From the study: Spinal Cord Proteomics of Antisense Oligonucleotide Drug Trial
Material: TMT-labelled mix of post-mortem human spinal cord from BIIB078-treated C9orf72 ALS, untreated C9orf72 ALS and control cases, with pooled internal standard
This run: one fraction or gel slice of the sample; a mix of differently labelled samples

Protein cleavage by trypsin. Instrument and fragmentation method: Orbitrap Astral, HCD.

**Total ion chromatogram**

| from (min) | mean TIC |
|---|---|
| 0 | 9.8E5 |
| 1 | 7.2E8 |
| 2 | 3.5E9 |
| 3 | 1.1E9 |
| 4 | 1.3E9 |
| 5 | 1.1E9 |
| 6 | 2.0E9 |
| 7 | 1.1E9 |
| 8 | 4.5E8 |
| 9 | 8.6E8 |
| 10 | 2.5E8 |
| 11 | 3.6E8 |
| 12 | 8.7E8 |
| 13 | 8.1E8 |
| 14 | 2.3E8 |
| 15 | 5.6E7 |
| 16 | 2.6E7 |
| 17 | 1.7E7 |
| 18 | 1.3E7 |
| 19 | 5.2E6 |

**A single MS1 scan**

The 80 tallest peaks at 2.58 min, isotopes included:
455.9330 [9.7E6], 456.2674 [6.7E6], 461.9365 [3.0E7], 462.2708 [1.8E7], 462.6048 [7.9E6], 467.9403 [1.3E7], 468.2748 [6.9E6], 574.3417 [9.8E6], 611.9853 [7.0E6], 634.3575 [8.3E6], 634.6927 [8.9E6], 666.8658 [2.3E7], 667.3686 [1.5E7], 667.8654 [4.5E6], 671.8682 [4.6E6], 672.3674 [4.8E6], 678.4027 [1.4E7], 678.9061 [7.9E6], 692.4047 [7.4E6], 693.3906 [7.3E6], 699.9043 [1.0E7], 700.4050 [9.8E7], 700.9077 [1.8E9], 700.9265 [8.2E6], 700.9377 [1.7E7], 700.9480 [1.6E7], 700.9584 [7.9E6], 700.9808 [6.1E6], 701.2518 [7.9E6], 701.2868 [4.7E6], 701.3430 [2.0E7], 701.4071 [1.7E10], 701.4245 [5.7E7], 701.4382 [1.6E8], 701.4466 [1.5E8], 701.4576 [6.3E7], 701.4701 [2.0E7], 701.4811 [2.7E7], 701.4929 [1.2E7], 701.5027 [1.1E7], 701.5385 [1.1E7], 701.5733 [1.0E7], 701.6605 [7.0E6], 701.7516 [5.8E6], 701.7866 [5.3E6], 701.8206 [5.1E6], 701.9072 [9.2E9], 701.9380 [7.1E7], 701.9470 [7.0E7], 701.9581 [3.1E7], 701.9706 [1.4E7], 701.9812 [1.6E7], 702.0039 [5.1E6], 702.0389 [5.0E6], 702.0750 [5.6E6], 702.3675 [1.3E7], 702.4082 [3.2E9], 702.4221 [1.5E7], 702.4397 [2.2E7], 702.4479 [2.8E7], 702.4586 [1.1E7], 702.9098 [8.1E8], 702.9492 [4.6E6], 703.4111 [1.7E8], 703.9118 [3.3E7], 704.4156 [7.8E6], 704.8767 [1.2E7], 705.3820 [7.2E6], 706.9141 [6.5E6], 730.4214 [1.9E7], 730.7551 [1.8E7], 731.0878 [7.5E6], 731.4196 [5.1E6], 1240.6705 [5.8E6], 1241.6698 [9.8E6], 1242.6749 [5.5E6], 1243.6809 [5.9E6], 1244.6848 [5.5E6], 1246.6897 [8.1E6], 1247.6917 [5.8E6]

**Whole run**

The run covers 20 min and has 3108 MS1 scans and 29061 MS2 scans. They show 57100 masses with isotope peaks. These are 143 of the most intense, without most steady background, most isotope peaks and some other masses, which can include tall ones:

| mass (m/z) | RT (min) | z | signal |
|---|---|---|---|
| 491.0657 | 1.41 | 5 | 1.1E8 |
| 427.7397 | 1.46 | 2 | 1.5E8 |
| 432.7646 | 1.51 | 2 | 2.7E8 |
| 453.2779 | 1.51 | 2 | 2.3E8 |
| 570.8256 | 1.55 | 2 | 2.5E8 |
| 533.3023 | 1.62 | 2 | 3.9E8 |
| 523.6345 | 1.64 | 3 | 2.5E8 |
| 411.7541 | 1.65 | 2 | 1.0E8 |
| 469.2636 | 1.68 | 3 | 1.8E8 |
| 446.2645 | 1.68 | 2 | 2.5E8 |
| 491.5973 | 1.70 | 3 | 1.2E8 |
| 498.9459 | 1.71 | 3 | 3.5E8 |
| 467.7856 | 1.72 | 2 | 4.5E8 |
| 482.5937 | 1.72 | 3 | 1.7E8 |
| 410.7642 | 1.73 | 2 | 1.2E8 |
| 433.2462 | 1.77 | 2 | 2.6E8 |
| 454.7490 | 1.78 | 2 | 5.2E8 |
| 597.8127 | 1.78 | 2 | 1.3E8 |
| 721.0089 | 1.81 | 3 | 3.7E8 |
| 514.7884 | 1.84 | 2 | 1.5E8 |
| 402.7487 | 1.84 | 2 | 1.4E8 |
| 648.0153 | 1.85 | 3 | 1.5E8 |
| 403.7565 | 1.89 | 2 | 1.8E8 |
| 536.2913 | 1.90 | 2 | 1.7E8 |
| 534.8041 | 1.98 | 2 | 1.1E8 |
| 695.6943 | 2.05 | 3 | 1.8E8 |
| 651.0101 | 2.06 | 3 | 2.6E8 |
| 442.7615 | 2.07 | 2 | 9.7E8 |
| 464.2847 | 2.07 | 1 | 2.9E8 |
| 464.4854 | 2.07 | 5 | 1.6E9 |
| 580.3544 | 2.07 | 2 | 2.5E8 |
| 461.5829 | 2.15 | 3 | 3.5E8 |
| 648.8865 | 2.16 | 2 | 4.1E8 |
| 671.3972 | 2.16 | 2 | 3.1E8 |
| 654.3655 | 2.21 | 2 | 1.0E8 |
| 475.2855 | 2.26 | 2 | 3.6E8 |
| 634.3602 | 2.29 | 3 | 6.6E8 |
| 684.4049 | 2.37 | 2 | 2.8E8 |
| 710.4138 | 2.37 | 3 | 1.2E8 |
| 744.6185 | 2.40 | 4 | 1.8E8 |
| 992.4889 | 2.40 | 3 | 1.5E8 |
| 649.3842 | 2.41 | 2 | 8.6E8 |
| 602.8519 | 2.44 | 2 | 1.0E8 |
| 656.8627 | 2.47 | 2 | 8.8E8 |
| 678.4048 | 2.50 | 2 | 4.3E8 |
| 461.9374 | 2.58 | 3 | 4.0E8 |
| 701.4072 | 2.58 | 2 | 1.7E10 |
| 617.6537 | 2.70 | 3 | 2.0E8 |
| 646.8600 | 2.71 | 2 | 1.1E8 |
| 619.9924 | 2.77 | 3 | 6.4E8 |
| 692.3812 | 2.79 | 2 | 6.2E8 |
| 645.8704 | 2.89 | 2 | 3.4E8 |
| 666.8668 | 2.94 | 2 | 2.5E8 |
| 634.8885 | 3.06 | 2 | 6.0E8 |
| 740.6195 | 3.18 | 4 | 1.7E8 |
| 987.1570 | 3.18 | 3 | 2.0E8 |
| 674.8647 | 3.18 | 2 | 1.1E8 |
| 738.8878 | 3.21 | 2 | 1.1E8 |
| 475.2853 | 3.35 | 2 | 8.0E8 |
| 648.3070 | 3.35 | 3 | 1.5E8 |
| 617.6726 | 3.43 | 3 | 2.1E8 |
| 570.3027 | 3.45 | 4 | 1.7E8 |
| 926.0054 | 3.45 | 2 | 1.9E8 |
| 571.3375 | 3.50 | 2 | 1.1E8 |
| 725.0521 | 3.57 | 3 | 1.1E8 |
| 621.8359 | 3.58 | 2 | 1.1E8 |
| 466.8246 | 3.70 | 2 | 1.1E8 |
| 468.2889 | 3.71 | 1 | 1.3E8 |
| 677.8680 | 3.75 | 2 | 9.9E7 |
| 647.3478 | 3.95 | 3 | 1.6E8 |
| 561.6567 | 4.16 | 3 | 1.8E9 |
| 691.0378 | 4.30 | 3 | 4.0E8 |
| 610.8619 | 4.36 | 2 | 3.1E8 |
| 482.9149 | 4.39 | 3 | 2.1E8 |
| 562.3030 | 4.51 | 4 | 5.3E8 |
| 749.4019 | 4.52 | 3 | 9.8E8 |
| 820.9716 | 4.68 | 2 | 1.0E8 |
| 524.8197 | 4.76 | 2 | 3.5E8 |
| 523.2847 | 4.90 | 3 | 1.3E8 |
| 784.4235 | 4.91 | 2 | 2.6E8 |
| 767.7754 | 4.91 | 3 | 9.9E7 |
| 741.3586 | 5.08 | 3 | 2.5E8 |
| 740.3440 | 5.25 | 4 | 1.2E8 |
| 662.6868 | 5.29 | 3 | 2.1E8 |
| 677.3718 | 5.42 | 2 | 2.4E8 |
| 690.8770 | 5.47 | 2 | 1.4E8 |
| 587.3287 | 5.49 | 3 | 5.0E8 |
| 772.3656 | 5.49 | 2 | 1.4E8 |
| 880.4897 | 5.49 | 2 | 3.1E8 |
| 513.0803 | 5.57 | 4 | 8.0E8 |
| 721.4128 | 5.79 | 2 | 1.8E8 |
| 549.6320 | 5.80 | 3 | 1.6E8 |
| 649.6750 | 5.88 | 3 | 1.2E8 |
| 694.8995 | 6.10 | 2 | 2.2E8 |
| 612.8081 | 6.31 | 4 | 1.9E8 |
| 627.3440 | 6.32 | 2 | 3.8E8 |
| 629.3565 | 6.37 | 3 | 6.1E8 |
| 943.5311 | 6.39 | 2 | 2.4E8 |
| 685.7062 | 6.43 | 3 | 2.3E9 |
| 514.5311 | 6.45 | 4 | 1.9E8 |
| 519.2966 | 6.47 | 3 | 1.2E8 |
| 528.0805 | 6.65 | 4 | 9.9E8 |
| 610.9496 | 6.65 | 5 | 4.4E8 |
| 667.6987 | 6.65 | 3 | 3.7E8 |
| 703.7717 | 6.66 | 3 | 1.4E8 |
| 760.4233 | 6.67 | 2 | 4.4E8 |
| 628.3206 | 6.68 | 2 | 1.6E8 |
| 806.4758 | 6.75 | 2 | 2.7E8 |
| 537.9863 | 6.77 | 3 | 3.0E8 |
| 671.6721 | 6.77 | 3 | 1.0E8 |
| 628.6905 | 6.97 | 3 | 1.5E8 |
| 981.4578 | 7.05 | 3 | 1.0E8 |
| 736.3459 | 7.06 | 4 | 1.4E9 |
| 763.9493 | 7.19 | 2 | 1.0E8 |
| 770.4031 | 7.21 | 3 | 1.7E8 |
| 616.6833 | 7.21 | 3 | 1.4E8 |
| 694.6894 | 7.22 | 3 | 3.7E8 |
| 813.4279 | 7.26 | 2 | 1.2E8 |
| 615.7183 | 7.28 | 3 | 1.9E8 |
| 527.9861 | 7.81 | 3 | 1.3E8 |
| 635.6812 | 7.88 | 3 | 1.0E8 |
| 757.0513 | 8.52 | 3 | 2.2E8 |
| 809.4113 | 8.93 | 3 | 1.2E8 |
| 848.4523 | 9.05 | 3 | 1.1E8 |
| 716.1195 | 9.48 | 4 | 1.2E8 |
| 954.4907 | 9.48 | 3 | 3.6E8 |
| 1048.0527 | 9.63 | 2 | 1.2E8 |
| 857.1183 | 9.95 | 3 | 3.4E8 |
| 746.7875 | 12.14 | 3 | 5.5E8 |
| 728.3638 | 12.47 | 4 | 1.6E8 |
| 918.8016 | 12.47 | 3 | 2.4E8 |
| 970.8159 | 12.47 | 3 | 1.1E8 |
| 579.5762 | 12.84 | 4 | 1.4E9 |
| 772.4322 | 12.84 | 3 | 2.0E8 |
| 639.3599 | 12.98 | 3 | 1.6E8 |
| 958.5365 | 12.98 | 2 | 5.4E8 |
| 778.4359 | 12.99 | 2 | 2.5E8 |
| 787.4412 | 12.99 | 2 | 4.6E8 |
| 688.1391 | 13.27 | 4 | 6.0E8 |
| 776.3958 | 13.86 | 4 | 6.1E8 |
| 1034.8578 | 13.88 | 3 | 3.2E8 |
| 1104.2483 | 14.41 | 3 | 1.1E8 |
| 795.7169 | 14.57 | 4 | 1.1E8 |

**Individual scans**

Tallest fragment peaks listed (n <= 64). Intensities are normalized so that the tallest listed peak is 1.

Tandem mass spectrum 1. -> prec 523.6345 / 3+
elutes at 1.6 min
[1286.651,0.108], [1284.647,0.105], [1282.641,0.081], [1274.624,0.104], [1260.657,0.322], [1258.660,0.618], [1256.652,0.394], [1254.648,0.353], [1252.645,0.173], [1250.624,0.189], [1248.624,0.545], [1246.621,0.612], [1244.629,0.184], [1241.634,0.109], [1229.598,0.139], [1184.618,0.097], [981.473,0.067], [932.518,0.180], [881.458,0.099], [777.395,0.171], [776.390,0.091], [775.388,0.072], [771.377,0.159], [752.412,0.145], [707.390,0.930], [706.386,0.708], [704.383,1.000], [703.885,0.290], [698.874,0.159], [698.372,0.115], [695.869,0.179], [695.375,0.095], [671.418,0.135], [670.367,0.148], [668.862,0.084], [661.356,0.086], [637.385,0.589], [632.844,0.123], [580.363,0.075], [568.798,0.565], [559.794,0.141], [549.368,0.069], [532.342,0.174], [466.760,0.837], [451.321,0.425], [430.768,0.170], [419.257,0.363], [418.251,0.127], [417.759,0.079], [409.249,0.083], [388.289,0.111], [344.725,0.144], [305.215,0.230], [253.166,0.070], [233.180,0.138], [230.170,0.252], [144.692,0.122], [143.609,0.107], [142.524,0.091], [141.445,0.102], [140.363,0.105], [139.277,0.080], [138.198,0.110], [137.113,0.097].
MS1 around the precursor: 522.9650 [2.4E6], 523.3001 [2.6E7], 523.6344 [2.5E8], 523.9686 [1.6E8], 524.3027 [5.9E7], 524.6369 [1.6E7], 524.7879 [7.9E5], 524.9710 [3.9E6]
Peptide matches:
#1 [+304.2071]-NLREDGEK[+304.2071], probability 99%
Source protein: Guanine nucleotide-binding protein G(i) subunit alpha-2 (GNAI2, P04899) (or a close relative)
Identified fragments:
| m/z | ion |
|---|---|
| 305.22 | whole tag |
| 344.73 | b3++ |
| 409.25 | b4++ |
| 419.26 | b1 |
| 451.32 | y1 |
| 466.76 | b5++ |
| 532.34 | b2 |
| 559.79 | b7++ |
| 580.36 | y2 |
| 637.39 | y3 |
| 671.42 | b3-NH3 |
| 752.41 | y4 |
| 881.46 | y5 |
| 932.52 | b5 |

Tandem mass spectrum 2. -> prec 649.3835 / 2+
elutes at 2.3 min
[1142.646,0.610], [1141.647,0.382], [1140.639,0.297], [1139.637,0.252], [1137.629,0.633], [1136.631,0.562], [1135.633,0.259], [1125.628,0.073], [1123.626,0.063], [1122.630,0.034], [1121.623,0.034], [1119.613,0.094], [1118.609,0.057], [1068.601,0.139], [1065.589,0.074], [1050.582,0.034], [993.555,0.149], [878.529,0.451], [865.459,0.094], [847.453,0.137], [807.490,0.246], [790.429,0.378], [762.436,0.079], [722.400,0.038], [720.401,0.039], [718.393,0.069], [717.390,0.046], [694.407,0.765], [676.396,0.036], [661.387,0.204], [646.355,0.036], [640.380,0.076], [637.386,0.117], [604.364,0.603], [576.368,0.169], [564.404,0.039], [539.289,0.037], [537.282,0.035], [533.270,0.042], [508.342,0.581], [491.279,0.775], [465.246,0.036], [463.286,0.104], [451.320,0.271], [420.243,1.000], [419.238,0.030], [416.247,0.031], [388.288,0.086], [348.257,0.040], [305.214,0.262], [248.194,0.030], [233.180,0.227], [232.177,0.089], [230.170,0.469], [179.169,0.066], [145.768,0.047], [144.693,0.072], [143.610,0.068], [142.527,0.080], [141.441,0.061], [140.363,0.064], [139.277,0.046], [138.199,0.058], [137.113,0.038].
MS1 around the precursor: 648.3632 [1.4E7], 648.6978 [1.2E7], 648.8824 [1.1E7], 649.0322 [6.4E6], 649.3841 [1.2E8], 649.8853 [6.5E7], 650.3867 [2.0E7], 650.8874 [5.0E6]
Peptide matches:
#1 [+304.2071]-DAIGEGK[+304.2071], probability 99%
Source protein: Myelin-oligodendrocyte glycoprotein (MOG, Q16653)
Identified fragments:
| m/z | ion |
|---|---|
| 305.21 | whole tag |
| 420.24 | b1 |
| 451.32 | y1 |
| 463.29 | a2 |
| 491.28 | b2 |
| 508.34 | y2 |
| 576.37 | a3 |
| 604.36 | b3 |
| 637.39 | y3 |
| 640.38 | precursor-H2O++ |
| 661.39 | b4 |
| 676.40 | y4-H2O |
| 694.41 | y4 |
| 762.44 | a5 |
| 790.43 | b5 |
| 807.49 | y5 |
| 847.45 | b6 |
| 878.53 | y6 |

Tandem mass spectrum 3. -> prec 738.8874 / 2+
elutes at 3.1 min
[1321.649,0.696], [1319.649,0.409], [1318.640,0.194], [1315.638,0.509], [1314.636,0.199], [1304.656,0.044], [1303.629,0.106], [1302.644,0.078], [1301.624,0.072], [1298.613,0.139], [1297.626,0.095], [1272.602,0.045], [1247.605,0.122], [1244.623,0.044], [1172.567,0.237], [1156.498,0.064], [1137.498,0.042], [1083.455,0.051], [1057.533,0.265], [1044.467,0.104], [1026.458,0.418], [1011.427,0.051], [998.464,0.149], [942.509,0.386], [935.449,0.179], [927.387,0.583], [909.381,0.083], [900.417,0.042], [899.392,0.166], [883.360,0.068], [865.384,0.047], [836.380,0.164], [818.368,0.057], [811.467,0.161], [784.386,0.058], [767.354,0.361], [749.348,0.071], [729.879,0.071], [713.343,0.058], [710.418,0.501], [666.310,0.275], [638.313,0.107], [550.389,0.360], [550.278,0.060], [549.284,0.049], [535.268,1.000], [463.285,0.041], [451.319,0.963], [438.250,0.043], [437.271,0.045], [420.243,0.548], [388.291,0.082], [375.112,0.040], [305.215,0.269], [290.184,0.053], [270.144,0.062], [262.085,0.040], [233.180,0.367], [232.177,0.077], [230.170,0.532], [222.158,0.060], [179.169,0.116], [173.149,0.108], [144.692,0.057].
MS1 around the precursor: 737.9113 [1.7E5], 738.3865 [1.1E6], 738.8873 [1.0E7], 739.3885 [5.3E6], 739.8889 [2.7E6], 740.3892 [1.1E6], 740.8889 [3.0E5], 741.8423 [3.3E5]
Peptide matches:
#1 [+304.2071]-DDMTC[+57.0215]VK[+304.2071], probability 99%
Source protein: 4-trimethylaminobutyraldehyde dehydrogenase (ALDH9A1, P49189)
Identified fragments:
| m/z | ion |
|---|---|
| 262.09 | internal-TC[+57.0215] |
| 305.22 | whole tag |
| 420.24 | b1 |
| 451.32 | y1 |
| 535.27 | b2 |
| 550.39 | y2 |
| 638.31 | a3 |
| 666.31 | b3 |
| 710.42 | y3 |
| 729.88 | precursor-H2O++ |
| 749.35 | b4-H2O |
| 767.35 | b4 |
| 811.47 | y4 |
| 899.39 | a5 |
| 909.38 | b5-H2O |
| 927.39 | b5 |
| 942.51 | y5 |
| 998.46 | a6 |
| 1026.46 | b6 |
| 1057.53 | y6 |

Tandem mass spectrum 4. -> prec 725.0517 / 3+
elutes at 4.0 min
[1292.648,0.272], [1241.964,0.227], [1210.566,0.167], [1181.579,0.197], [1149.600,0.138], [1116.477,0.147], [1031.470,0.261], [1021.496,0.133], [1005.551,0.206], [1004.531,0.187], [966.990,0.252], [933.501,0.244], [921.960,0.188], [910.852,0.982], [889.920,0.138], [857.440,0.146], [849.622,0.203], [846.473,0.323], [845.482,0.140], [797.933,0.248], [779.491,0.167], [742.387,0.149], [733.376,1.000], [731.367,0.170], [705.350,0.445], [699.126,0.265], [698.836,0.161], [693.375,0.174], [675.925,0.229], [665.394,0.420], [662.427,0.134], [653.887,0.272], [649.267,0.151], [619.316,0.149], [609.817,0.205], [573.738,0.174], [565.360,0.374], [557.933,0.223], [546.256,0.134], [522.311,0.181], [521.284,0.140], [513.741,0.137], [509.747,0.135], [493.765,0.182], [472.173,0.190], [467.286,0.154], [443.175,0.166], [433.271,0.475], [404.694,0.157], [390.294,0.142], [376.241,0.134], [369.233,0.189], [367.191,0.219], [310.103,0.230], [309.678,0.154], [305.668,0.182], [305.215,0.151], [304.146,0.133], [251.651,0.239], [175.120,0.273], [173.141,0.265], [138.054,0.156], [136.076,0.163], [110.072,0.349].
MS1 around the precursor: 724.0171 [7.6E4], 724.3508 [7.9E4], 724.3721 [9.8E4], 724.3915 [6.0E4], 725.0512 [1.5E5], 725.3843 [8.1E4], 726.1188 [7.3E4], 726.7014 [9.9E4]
Peptide matches:
#1 [+304.2071]-QNADISAM[+15.9949]QDTINK[+304.2071], probability 99%
Source protein: Neurofilament light polypeptide (NEFL, P07196)
Identified fragments:
| m/z | ion |
|---|---|
| 305.22 | whole tag |
| 433.27 | b1 |
| 565.36 | y2 |
| 733.38 | b4 |
| 779.49 | y4 |
| 933.50 | b6 |
| 1004.53 | b7 |
| 1005.55 | y6-NH3 |

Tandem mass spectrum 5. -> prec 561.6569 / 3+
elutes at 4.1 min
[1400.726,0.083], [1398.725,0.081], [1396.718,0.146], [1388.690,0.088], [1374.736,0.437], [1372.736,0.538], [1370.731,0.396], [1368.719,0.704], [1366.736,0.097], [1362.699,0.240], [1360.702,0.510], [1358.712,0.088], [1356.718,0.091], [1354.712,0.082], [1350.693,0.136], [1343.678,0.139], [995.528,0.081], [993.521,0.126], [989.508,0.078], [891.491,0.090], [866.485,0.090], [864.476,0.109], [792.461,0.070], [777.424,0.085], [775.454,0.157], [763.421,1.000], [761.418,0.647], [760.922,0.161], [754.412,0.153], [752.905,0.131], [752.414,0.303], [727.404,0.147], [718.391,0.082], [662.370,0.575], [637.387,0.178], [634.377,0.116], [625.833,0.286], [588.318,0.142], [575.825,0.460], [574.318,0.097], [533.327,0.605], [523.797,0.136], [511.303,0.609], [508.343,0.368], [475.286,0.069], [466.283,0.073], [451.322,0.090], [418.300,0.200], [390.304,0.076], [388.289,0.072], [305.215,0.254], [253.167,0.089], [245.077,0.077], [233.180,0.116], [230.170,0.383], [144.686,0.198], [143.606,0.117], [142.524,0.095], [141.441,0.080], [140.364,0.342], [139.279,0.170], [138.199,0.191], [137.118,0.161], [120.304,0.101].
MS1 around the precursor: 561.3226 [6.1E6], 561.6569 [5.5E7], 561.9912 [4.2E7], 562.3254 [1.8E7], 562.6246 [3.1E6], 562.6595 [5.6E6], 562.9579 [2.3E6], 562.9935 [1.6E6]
Peptide matches:
#1 [+304.2071]-LDELRDEGK[+304.2071], probability 99%
Source protein: Albumin (ALB, P02768)
Identified fragments:
| m/z | ion |
|---|---|
| 305.22 | whole tag |
| 390.30 | a1 |
| 418.30 | b1 |
| 451.32 | y1 |
| 466.28 | b5++ |
| 508.34 | y2 |
| 511.30 | y6++ |
| 523.80 | b6++ |
| 533.33 | b2 |
| 575.83 | y7++ |
| 588.32 | b7++ |
| 634.38 | a3 |
| 637.39 | y3 |
| 662.37 | b3 |
| 752.41 | y4 |
| 775.45 | b4 |
| 891.49 | y5-NH3 |

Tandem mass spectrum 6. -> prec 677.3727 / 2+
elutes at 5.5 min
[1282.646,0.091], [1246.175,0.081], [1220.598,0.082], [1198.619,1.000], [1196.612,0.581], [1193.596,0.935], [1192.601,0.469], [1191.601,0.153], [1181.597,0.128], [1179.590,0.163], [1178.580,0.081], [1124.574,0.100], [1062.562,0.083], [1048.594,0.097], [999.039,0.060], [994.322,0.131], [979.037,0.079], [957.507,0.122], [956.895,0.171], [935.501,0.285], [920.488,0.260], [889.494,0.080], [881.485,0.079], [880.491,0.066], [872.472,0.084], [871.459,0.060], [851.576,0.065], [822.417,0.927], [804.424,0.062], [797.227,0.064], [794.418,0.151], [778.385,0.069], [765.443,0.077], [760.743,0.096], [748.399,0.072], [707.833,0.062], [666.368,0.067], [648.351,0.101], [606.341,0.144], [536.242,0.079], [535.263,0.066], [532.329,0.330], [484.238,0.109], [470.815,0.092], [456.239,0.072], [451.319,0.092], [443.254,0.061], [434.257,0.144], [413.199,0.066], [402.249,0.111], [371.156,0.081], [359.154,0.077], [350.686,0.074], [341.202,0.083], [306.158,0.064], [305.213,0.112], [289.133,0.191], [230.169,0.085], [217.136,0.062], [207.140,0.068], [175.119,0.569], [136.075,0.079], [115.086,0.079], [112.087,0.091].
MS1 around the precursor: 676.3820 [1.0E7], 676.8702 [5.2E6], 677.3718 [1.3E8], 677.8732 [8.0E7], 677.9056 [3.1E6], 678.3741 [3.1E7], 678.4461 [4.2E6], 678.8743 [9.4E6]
Peptide matches:
#1 [+304.2071]-ETASELLMR, probability 99%
Source protein: Spectrin beta chain, non-erythrocytic 1 (SPTBN1, Q01082)
Identified fragments:
| m/z | ion |
|---|---|
| 112.09 | immonium R-NH3 |
| 175.12 | y1 |
| 289.13 | y2-NH3 |
| 305.21 | whole tag |
| 306.16 | y2 |
| 434.26 | b1 |
| 443.25 | internal-SELL |
| 532.33 | y4 |
| 606.34 | b3 |
| 748.40 | y6 |
| 794.42 | a5 |
| 822.42 | b5 |
| 920.49 | y8 |
| 935.50 | b6 |
| 1048.59 | b7 |

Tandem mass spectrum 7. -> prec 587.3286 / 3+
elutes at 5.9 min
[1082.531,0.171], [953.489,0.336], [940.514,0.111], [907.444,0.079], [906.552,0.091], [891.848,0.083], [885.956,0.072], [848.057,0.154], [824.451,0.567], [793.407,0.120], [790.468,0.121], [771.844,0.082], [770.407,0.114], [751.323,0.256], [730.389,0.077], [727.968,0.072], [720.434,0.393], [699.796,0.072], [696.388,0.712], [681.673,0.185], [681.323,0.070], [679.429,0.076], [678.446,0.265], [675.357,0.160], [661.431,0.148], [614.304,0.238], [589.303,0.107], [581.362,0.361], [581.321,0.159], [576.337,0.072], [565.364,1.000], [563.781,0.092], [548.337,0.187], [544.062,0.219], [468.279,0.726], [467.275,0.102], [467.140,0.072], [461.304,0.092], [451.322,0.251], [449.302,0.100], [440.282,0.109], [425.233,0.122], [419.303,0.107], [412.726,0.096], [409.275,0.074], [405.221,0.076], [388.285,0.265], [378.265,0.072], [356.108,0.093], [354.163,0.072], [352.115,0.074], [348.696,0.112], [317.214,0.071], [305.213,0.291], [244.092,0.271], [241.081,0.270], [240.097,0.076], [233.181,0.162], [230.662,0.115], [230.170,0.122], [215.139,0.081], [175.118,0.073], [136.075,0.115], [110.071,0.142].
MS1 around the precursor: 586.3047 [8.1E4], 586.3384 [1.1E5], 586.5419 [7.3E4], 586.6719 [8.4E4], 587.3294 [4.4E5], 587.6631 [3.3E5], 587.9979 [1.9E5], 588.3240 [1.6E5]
Peptide matches:
#1 [+304.2071]-YIDQEELNK[+304.2071], probability 99%
Source protein: Heat shock protein HSP 90-beta (HSP90AB1, P08238) (or a close relative)
Identified fragments:
| m/z | ion |
|---|---|
| 136.08 | immonium Y |
| 244.09 | internal-DQ |
| 305.21 | whole tag |
| 440.28 | a1 |
| 451.32 | y1 |
| 468.28 | b1 |
| 548.34 | y2-NH3 |
| 565.36 | y2 |
| 581.32 | precursor-H2O+++ |
| 581.36 | b2 |
| 678.45 | y3 |
| 696.39 | b3 |
| 790.47 | y4-NH3 |
| 824.45 | b4 |
| 953.49 | b5 |
| 1082.53 | b6 |

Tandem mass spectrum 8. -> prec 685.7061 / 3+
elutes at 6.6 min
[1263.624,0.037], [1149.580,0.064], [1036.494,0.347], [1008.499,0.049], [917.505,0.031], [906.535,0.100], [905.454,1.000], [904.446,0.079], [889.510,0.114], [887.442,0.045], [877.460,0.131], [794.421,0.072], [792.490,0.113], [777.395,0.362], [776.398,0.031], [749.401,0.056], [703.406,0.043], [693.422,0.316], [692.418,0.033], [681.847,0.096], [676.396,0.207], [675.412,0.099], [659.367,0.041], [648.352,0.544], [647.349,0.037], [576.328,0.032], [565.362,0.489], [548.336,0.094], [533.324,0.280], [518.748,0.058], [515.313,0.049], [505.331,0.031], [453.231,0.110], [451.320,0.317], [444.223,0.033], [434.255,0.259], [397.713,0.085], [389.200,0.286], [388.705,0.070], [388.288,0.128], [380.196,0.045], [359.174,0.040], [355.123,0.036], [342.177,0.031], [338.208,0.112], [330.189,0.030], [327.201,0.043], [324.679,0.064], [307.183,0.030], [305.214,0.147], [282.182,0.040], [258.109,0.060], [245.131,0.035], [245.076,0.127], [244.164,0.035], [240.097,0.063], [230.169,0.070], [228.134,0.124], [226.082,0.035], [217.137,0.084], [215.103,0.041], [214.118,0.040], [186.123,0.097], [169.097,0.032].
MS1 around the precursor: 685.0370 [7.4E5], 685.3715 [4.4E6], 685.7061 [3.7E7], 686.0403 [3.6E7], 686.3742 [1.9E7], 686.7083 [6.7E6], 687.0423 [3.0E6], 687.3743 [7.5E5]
Peptide matches:
#1 [+304.2071]-EVDEQMLNVQNK[+304.2071], probability 99%
Source protein: Tubulin beta-2A chain (TUBB2A, Q13885) (or a close relative)
Identified fragments:
| m/z | ion |
|---|---|
| 186.12 | internal-NV-CO |
| 214.12 | internal-NV |
| 215.10 | internal-VD |
| 217.14 | internal-ML-CO |
| 228.13 | internal-LN |
| 240.10 | internal-EQ-H2O |
| 245.08 | internal-DE |
| 245.13 | internal-ML |
| 258.11 | internal-EQ |
| 305.21 | whole tag |
| 327.20 | internal-LNV |
| 342.18 | internal-NVQ |
| 359.17 | internal-MLN |
| 434.26 | b1 |
| 451.32 | y1 |
| 505.33 | a2 |
| 515.31 | b2-H2O |
| 533.32 | b2 |
| 548.34 | y2-NH3 |
| 565.36 | y2 |
| 648.35 | b3 |
| 675.41 | y3-H2O |
| 676.40 | y3-NH3 |
| 693.42 | y3 |
| 749.40 | a4 |
| 777.40 | b4 |
| 792.49 | y4 |
| 877.46 | a5 |
| 887.44 | b5-H2O |
| 889.51 | y5-NH3 |
| 905.45 | b5 |
| 906.54 | y5 |
| 1008.50 | a6 |
| 1036.49 | b6 |
| 1149.58 | b7 |
| 1263.62 | b8 |

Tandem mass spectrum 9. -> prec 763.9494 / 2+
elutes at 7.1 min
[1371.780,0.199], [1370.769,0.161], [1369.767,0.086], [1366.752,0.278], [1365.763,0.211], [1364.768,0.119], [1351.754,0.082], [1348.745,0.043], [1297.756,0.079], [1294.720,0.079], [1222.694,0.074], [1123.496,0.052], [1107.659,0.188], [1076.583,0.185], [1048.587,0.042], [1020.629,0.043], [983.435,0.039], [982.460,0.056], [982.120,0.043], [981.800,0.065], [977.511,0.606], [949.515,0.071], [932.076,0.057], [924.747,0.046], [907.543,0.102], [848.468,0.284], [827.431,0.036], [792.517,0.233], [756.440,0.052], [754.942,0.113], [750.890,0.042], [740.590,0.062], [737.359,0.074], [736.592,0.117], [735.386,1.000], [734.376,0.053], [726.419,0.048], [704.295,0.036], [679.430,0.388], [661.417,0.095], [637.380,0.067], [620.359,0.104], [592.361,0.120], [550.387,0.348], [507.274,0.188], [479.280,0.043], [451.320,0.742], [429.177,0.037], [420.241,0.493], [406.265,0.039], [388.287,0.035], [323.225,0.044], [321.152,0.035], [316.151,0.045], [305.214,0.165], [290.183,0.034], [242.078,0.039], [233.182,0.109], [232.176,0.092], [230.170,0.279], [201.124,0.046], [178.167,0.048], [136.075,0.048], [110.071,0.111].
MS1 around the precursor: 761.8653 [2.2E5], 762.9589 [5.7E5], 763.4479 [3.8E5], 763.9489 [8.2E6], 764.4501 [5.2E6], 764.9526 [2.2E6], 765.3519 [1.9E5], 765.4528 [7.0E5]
Peptide matches:
#1 [+304.2071]-DSLDIEVK[+304.2071], probability 99%
Source protein: Endophilin-A1 (SH3GL2, Q99962) (or a close relative)
Identified fragments:
| m/z | ion |
|---|---|
| 201.12 | internal-SL |
| 305.21 | whole tag |
| 316.15 | internal-SLD |
| 420.24 | b1 |
| 451.32 | y1 |
| 479.28 | a2 |
| 507.27 | b2 |
| 550.39 | y2 |
| 592.36 | a3 |
| 620.36 | b3 |
| 661.42 | y3-H2O |
| 679.43 | y3 |
| 735.39 | b4 |
| 754.94 | precursor-H2O++ |
| 792.52 | y4 |
| 848.47 | b5 |
| 907.54 | y5 |
| 949.52 | a6 |
| 977.51 | b6 |
| 1020.63 | y6 |
| 1048.59 | a7 |
| 1076.58 | b7 |
| 1107.66 | y7 |

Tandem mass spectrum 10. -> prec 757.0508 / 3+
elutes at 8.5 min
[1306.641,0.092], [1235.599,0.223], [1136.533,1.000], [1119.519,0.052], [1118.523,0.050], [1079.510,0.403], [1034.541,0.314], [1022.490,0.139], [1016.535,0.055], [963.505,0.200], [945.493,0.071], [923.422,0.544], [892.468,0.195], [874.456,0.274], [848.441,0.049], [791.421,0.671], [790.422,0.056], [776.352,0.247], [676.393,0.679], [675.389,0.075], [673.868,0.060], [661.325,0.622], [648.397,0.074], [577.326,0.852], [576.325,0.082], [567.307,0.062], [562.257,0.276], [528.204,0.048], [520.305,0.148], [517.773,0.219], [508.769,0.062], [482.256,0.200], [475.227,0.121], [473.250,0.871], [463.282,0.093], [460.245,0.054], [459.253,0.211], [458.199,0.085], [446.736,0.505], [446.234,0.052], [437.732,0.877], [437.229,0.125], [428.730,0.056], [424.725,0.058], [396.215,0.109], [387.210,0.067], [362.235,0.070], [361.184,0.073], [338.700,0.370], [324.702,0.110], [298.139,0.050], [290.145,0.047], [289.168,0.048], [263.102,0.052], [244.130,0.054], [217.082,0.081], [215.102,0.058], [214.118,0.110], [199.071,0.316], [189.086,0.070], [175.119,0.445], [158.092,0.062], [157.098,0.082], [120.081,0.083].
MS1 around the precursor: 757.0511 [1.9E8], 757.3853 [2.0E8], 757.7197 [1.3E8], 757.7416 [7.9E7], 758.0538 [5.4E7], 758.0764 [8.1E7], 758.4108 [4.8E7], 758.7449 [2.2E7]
Peptide matches:
#1 [+304.2071]-GTGGVDTAAVGGVFDVSNADR, probability 99%
Source protein: Creatine kinase B-type (CKB, P12277)
Identified fragments:
| m/z | ion |
|---|---|
| 120.08 | immonium F |
| 157.10 | internal-GV |
| 158.09 | y1-NH3 |
| 175.12 | y1 |
| 189.09 | internal-DT-CO |
| 199.07 | internal-DT-H2O |
| 214.12 | internal-GGV |
| 215.10 | internal-VD |
| 217.08 | internal-DT |
| 244.13 | internal-TAA |
| 263.10 | internal-FD |
| 290.15 | y2 |
| 361.18 | y3 |
| 362.24 | b1 |
| 458.20 | y4-NH3 |
| 463.28 | b2 |
| 475.23 | y4 |
| 520.31 | b3 |
| 562.26 | y5 |
| 577.33 | b4 |
| 648.40 | a5 |
| 661.33 | y6 |
| 676.39 | b5 |
| 776.35 | y7 |
| 791.42 | b6 |
| 874.46 | b7-H2O |
| 892.47 | b7 |
| 923.42 | y8 |
| 945.49 | b8-H2O |
| 963.51 | b8 |
| 1016.54 | b9-H2O |
| 1022.49 | y9 |
| 1034.54 | b9 |
| 1079.51 | y10 |
| 1118.52 | y11-H2O |
| 1119.52 | y11-H2O isotope |
| 1136.53 | y11 |
| 1235.60 | y12 |
| 1306.64 | y13 |

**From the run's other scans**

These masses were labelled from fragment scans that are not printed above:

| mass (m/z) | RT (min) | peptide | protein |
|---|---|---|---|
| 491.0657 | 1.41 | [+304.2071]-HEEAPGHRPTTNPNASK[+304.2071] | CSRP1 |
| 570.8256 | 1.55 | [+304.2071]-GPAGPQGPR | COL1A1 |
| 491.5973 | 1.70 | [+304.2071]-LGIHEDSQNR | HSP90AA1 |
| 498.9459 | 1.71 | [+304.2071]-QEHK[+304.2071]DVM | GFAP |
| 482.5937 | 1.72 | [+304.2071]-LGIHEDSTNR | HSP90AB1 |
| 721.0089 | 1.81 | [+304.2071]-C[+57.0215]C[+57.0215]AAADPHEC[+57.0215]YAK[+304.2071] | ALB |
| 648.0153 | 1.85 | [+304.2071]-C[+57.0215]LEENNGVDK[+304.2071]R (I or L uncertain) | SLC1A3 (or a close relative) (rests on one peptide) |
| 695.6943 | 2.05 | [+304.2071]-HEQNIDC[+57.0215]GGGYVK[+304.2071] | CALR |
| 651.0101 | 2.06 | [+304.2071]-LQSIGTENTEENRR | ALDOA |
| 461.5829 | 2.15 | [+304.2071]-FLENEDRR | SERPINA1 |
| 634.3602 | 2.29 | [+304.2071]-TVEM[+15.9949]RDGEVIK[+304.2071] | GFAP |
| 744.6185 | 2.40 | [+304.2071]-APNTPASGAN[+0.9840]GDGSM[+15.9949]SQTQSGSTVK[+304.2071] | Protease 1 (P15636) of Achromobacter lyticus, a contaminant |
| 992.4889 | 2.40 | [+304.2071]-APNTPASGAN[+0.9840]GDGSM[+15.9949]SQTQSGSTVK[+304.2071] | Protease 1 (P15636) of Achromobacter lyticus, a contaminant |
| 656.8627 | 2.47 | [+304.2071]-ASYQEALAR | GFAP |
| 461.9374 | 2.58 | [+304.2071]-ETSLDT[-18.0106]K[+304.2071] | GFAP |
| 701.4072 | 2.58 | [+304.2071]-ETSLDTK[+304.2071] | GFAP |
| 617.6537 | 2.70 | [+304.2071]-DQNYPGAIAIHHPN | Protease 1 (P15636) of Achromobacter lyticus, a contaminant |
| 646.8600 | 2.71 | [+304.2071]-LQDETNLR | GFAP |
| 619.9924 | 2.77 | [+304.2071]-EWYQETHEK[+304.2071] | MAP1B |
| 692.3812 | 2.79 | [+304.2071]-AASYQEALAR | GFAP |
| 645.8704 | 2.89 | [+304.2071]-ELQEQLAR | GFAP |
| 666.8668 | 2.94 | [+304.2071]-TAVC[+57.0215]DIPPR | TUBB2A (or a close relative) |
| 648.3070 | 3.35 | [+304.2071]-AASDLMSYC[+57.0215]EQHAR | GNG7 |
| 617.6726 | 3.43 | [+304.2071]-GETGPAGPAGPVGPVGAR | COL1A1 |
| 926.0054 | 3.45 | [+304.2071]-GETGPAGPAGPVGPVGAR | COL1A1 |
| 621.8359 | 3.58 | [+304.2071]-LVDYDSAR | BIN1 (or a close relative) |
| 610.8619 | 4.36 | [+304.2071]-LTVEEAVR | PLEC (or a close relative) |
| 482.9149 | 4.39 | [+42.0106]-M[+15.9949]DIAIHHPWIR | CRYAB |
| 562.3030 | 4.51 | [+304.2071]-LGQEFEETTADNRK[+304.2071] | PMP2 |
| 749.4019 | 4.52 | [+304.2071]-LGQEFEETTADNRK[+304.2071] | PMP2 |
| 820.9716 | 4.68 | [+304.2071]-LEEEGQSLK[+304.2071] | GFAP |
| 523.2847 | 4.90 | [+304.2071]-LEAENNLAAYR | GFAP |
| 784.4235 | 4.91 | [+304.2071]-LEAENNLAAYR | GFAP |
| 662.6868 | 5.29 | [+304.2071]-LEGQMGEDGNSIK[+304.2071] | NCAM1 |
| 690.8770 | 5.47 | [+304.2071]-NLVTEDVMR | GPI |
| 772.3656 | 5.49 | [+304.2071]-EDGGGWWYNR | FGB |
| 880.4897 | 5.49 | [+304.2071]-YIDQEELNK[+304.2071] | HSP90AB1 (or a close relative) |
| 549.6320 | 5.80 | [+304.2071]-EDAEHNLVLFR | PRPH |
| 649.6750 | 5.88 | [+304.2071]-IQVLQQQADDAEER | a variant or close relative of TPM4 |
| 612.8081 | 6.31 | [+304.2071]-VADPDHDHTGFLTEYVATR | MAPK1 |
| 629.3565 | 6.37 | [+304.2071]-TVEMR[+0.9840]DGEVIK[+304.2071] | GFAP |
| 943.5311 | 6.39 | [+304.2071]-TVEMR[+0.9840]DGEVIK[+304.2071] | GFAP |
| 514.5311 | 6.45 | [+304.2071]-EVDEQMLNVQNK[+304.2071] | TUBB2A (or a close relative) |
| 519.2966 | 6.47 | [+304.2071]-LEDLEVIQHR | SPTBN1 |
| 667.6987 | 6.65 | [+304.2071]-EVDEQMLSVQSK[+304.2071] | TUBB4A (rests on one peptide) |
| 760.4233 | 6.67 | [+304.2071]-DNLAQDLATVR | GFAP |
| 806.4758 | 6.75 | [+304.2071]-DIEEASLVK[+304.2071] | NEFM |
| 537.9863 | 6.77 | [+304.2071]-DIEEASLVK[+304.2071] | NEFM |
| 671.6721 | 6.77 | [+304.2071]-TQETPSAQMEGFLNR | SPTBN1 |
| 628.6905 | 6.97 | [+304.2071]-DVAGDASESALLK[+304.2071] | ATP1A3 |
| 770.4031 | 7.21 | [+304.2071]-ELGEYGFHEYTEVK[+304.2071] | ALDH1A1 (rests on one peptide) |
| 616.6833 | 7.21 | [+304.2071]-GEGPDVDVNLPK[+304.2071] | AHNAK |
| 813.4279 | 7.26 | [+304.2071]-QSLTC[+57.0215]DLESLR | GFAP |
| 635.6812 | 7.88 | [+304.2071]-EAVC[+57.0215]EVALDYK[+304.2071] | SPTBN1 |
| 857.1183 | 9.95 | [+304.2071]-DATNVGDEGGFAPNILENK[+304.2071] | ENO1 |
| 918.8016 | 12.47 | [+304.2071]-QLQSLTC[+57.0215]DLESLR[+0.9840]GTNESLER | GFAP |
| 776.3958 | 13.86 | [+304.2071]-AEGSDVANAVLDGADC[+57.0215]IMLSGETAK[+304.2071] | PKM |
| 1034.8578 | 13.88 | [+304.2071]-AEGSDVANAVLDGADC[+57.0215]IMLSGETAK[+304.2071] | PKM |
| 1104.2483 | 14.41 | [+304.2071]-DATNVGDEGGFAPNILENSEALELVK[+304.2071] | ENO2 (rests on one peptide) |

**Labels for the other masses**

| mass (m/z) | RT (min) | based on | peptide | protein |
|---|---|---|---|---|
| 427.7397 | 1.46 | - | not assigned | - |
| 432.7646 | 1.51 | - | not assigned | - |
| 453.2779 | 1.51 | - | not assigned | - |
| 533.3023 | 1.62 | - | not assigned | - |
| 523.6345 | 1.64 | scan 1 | [+304.2071]-NLREDGEK[+304.2071] | GNAI2 (or a close relative) |
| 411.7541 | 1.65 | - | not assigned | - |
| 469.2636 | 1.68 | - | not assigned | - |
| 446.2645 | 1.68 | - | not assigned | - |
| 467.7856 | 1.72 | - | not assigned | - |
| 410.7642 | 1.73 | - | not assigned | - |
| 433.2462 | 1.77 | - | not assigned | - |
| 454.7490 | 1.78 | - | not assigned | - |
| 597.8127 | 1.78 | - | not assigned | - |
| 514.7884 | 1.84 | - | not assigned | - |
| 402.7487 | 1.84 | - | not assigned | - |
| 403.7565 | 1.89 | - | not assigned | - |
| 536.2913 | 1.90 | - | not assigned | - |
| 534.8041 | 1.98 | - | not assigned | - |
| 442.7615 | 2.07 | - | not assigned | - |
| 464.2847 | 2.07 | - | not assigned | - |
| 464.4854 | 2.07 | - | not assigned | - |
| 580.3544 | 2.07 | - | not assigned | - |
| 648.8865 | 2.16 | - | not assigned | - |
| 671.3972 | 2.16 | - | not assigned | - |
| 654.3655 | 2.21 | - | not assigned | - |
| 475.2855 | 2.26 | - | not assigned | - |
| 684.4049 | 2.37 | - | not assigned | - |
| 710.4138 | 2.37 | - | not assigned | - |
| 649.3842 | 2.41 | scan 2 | [+304.2071]-DAIGEGK[+304.2071] | MOG |
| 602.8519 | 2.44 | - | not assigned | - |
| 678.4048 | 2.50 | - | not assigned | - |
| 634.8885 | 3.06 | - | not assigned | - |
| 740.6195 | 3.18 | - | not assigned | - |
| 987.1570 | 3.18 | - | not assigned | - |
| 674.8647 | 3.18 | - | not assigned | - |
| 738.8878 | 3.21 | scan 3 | [+304.2071]-DDMTC[+57.0215]VK[+304.2071] | ALDH9A1 |
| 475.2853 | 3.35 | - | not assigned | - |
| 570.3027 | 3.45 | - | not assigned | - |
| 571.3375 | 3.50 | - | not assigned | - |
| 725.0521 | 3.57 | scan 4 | [+304.2071]-QNADISAM[+15.9949]QDTINK[+304.2071] | NEFL |
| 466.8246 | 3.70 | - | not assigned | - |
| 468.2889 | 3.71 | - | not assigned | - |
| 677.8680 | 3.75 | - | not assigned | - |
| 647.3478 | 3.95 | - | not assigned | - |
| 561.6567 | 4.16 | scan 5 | [+304.2071]-LDELRDEGK[+304.2071] | ALB |
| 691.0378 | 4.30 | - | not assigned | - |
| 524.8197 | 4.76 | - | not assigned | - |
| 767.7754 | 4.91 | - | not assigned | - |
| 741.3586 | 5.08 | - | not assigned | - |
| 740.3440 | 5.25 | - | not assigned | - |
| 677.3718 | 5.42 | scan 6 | [+304.2071]-ETASELLMR | SPTBN1 |
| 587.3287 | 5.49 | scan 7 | [+304.2071]-YIDQEELNK[+304.2071] | HSP90AB1 (or a close relative) |
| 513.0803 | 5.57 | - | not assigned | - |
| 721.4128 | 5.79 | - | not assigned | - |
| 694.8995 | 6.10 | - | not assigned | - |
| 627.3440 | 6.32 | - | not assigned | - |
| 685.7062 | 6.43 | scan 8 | [+304.2071]-EVDEQMLNVQNK[+304.2071] | TUBB2A (or a close relative) |
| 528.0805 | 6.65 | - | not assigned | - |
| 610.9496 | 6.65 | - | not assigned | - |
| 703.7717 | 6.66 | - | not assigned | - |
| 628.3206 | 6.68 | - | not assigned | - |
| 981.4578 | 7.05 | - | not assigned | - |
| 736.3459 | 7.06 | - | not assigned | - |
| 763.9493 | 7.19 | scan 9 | [+304.2071]-DSLDIEVK[+304.2071] | SH3GL2 (or a close relative) |
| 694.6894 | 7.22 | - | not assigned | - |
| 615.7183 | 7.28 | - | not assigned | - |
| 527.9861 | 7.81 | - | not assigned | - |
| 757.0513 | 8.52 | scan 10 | [+304.2071]-GTGGVDTAAVGGVFDVSNADR | CKB |
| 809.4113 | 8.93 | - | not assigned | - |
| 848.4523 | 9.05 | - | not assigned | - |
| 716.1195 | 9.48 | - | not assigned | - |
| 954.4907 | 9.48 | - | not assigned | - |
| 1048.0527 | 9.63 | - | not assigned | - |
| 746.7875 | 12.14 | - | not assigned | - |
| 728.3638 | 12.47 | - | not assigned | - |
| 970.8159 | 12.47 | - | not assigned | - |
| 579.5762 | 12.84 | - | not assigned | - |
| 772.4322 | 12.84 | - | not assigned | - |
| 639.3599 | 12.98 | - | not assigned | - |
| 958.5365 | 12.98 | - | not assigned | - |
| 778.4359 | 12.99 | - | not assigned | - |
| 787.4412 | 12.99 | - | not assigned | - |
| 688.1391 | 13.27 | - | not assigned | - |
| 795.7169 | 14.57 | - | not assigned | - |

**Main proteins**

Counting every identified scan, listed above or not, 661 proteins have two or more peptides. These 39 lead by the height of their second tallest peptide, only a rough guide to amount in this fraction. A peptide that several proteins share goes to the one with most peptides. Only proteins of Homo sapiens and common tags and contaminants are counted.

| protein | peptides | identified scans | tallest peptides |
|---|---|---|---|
| Glial fibrillary acidic protein (GFAP, P14136) | 47 | 97 | 1.7E10 8.8E8 6.6E8 |
| Albumin (ALB, P02768) | 14 | 27 | 1.8E9 3.7E8 2.5E7 |
| Tubulin beta-2A chain (TUBB2A, Q13885) (or a close relative) | 12 | 34 | 2.3E9 2.5E8 1.8E7 |
| Collagen alpha-1(I) chain (COL1A1, P02452) | 9 | 14 | 2.5E8 1.9E8 1.7E7 |
| Heat shock protein HSP 90-beta (HSP90AB1, P08238) | 10 | 15 | 5.0E8 1.7E8 6.8E6 |
| Protease 1 (P15636, Achromobacter lyticus), a common contaminant | 5 | 7 | 2.0E8 1.5E8 1.7E6 |
| Spectrin beta chain, non-erythrocytic 1 (SPTBN1, Q01082) | 25 | 39 | 2.4E8 1.2E8 1.2E8 |
| Tropomyosin alpha-4 chain (TPM4, P67936) | 5 | 8 | 1.2E8 9.8E7 7.2E6 |
| Cysteine and glycine-rich protein 1 (CSRP1, P21291) | 3 | 7 | 1.1E8 9.5E7 6.4E5 |
| Neuroblast differentiation-associated protein AHNAK (AHNAK, Q09666) | 20 | 31 | 1.4E8 9.4E7 1.9E7 |
| Actin, cytoplasmic 2 (ACTG1, P63261) (or a close relative) | 9 | 18 | 7.0E8 7.2E7 1.3E7 |
| Neurofilament medium polypeptide (NEFM, P07197) | 18 | 38 | 3.0E8 7.1E7 6.0E7 |
| Microtubule-associated protein 1B (MAP1B, P46821) | 15 | 28 | 6.4E8 6.3E7 4.6E7 |
| Plectin (PLEC, Q15149) | 21 | 30 | 3.1E8 6.2E7 5.5E7 |
| Myelin proteolipid protein (PLP1, P60201) | 12 | 31 | 6.2E7 5.7E7 4.0E7 |
| Neurofilament light polypeptide (NEFL, P07196) | 18 | 31 | 1.1E8 5.5E7 2.8E7 |
| Myelin-oligodendrocyte glycoprotein (MOG, Q16653) | 2 | 3 | 8.6E8 4.4E7 |
| Ubiquitin-conjugating enzyme E2 variant 2 (UBE2V2, Q15819) | 3 | 4 | 4.6E7 4.2E7 8.9E6 |
| Protein-arginine deiminase type-2 (PADI2, Q9Y2J8) | 8 | 14 | 5.2E7 3.8E7 7.5E6 |
| Glucose-6-phosphate isomerase (GPI, P06744) | 6 | 11 | 1.4E8 2.6E7 1.4E7 |
| Peptidyl-prolyl cis-trans isomerase FKBP4 (FKBP4, Q02790) | 3 | 4 | 2.9E7 2.4E7 1.4E6 |
| Fructose-bisphosphate aldolase A (ALDOA, P04075) | 7 | 12 | 2.6E8 2.2E7 2.0E7 |
| Isocitrate dehydrogenase [NADP], mitochondrial (IDH2, P48735) | 3 | 5 | 6.4E7 2.2E7 5.9E6 |
| CD44 antigen (CD44, P16070) | 4 | 4 | 3.7E7 2.2E7 1.9E6 |
| Glycogen phosphorylase, muscle form (PYGM, P11217) | 7 | 8 | 2.8E7 2.1E7 5.5E6 |
| Keratin, type II cytoskeletal 1 (KRT1, P04264), a common contaminant | 4 | 7 | 5.5E7 2.1E7 5.5E6 |
| Laminin subunit gamma-1 (LAMC1, P11047) | 3 | 6 | 4.8E7 2.1E7 2.1E5 |
| Spectrin alpha chain, non-erythrocytic 1 (SPTAN1, Q13813) | 27 | 36 | 2.1E7 2.0E7 1.6E7 |
| Vimentin (VIM, P08670) | 12 | 18 | 2.2E7 1.8E7 2.6E6 |
| Hemoglobin subunit alpha (HBA1, P69905) | 8 | 11 | 4.0E7 1.7E7 9.2E6 |
| Microtubule-associated protein tau (MAPT, P10636) | 2 | 3 | 1.9E7 1.7E7 |
| Cytoplasmic dynein 1 heavy chain 1 (DYNC1H1, Q14204) | 16 | 27 | 4.0E7 1.6E7 1.4E7 |
| Neurofilament heavy polypeptide (NEFH, P12036) | 12 | 20 | 7.4E7 1.6E7 1.1E7 |
| Alpha-enolase (ENO1, P06733) | 9 | 17 | 3.4E8 1.5E7 1.1E7 |
| Annexin A6 (ANXA6, P08133) | 7 | 11 | 1.8E8 1.5E7 5.6E6 |
| Cofilin-1 (CFL1, P23528) | 4 | 5 | 2.7E7 1.5E7 3.0E6 |
| 26S proteasome non-ATPase regulatory subunit 13 (PSMD13, Q9UNM6) | 2 | 4 | 2.4E7 1.5E7 |
| Elongation factor 1-alpha 1 (EEF1A1, P68104) (or a close relative) | 3 | 3 | 1.6E7 1.5E7 4.3E5 |
| Tubulin alpha-1A chain (TUBA1A, Q71U36) (or a close relative) | 14 | 17 | 2.3E7 1.4E7 8.4E6 |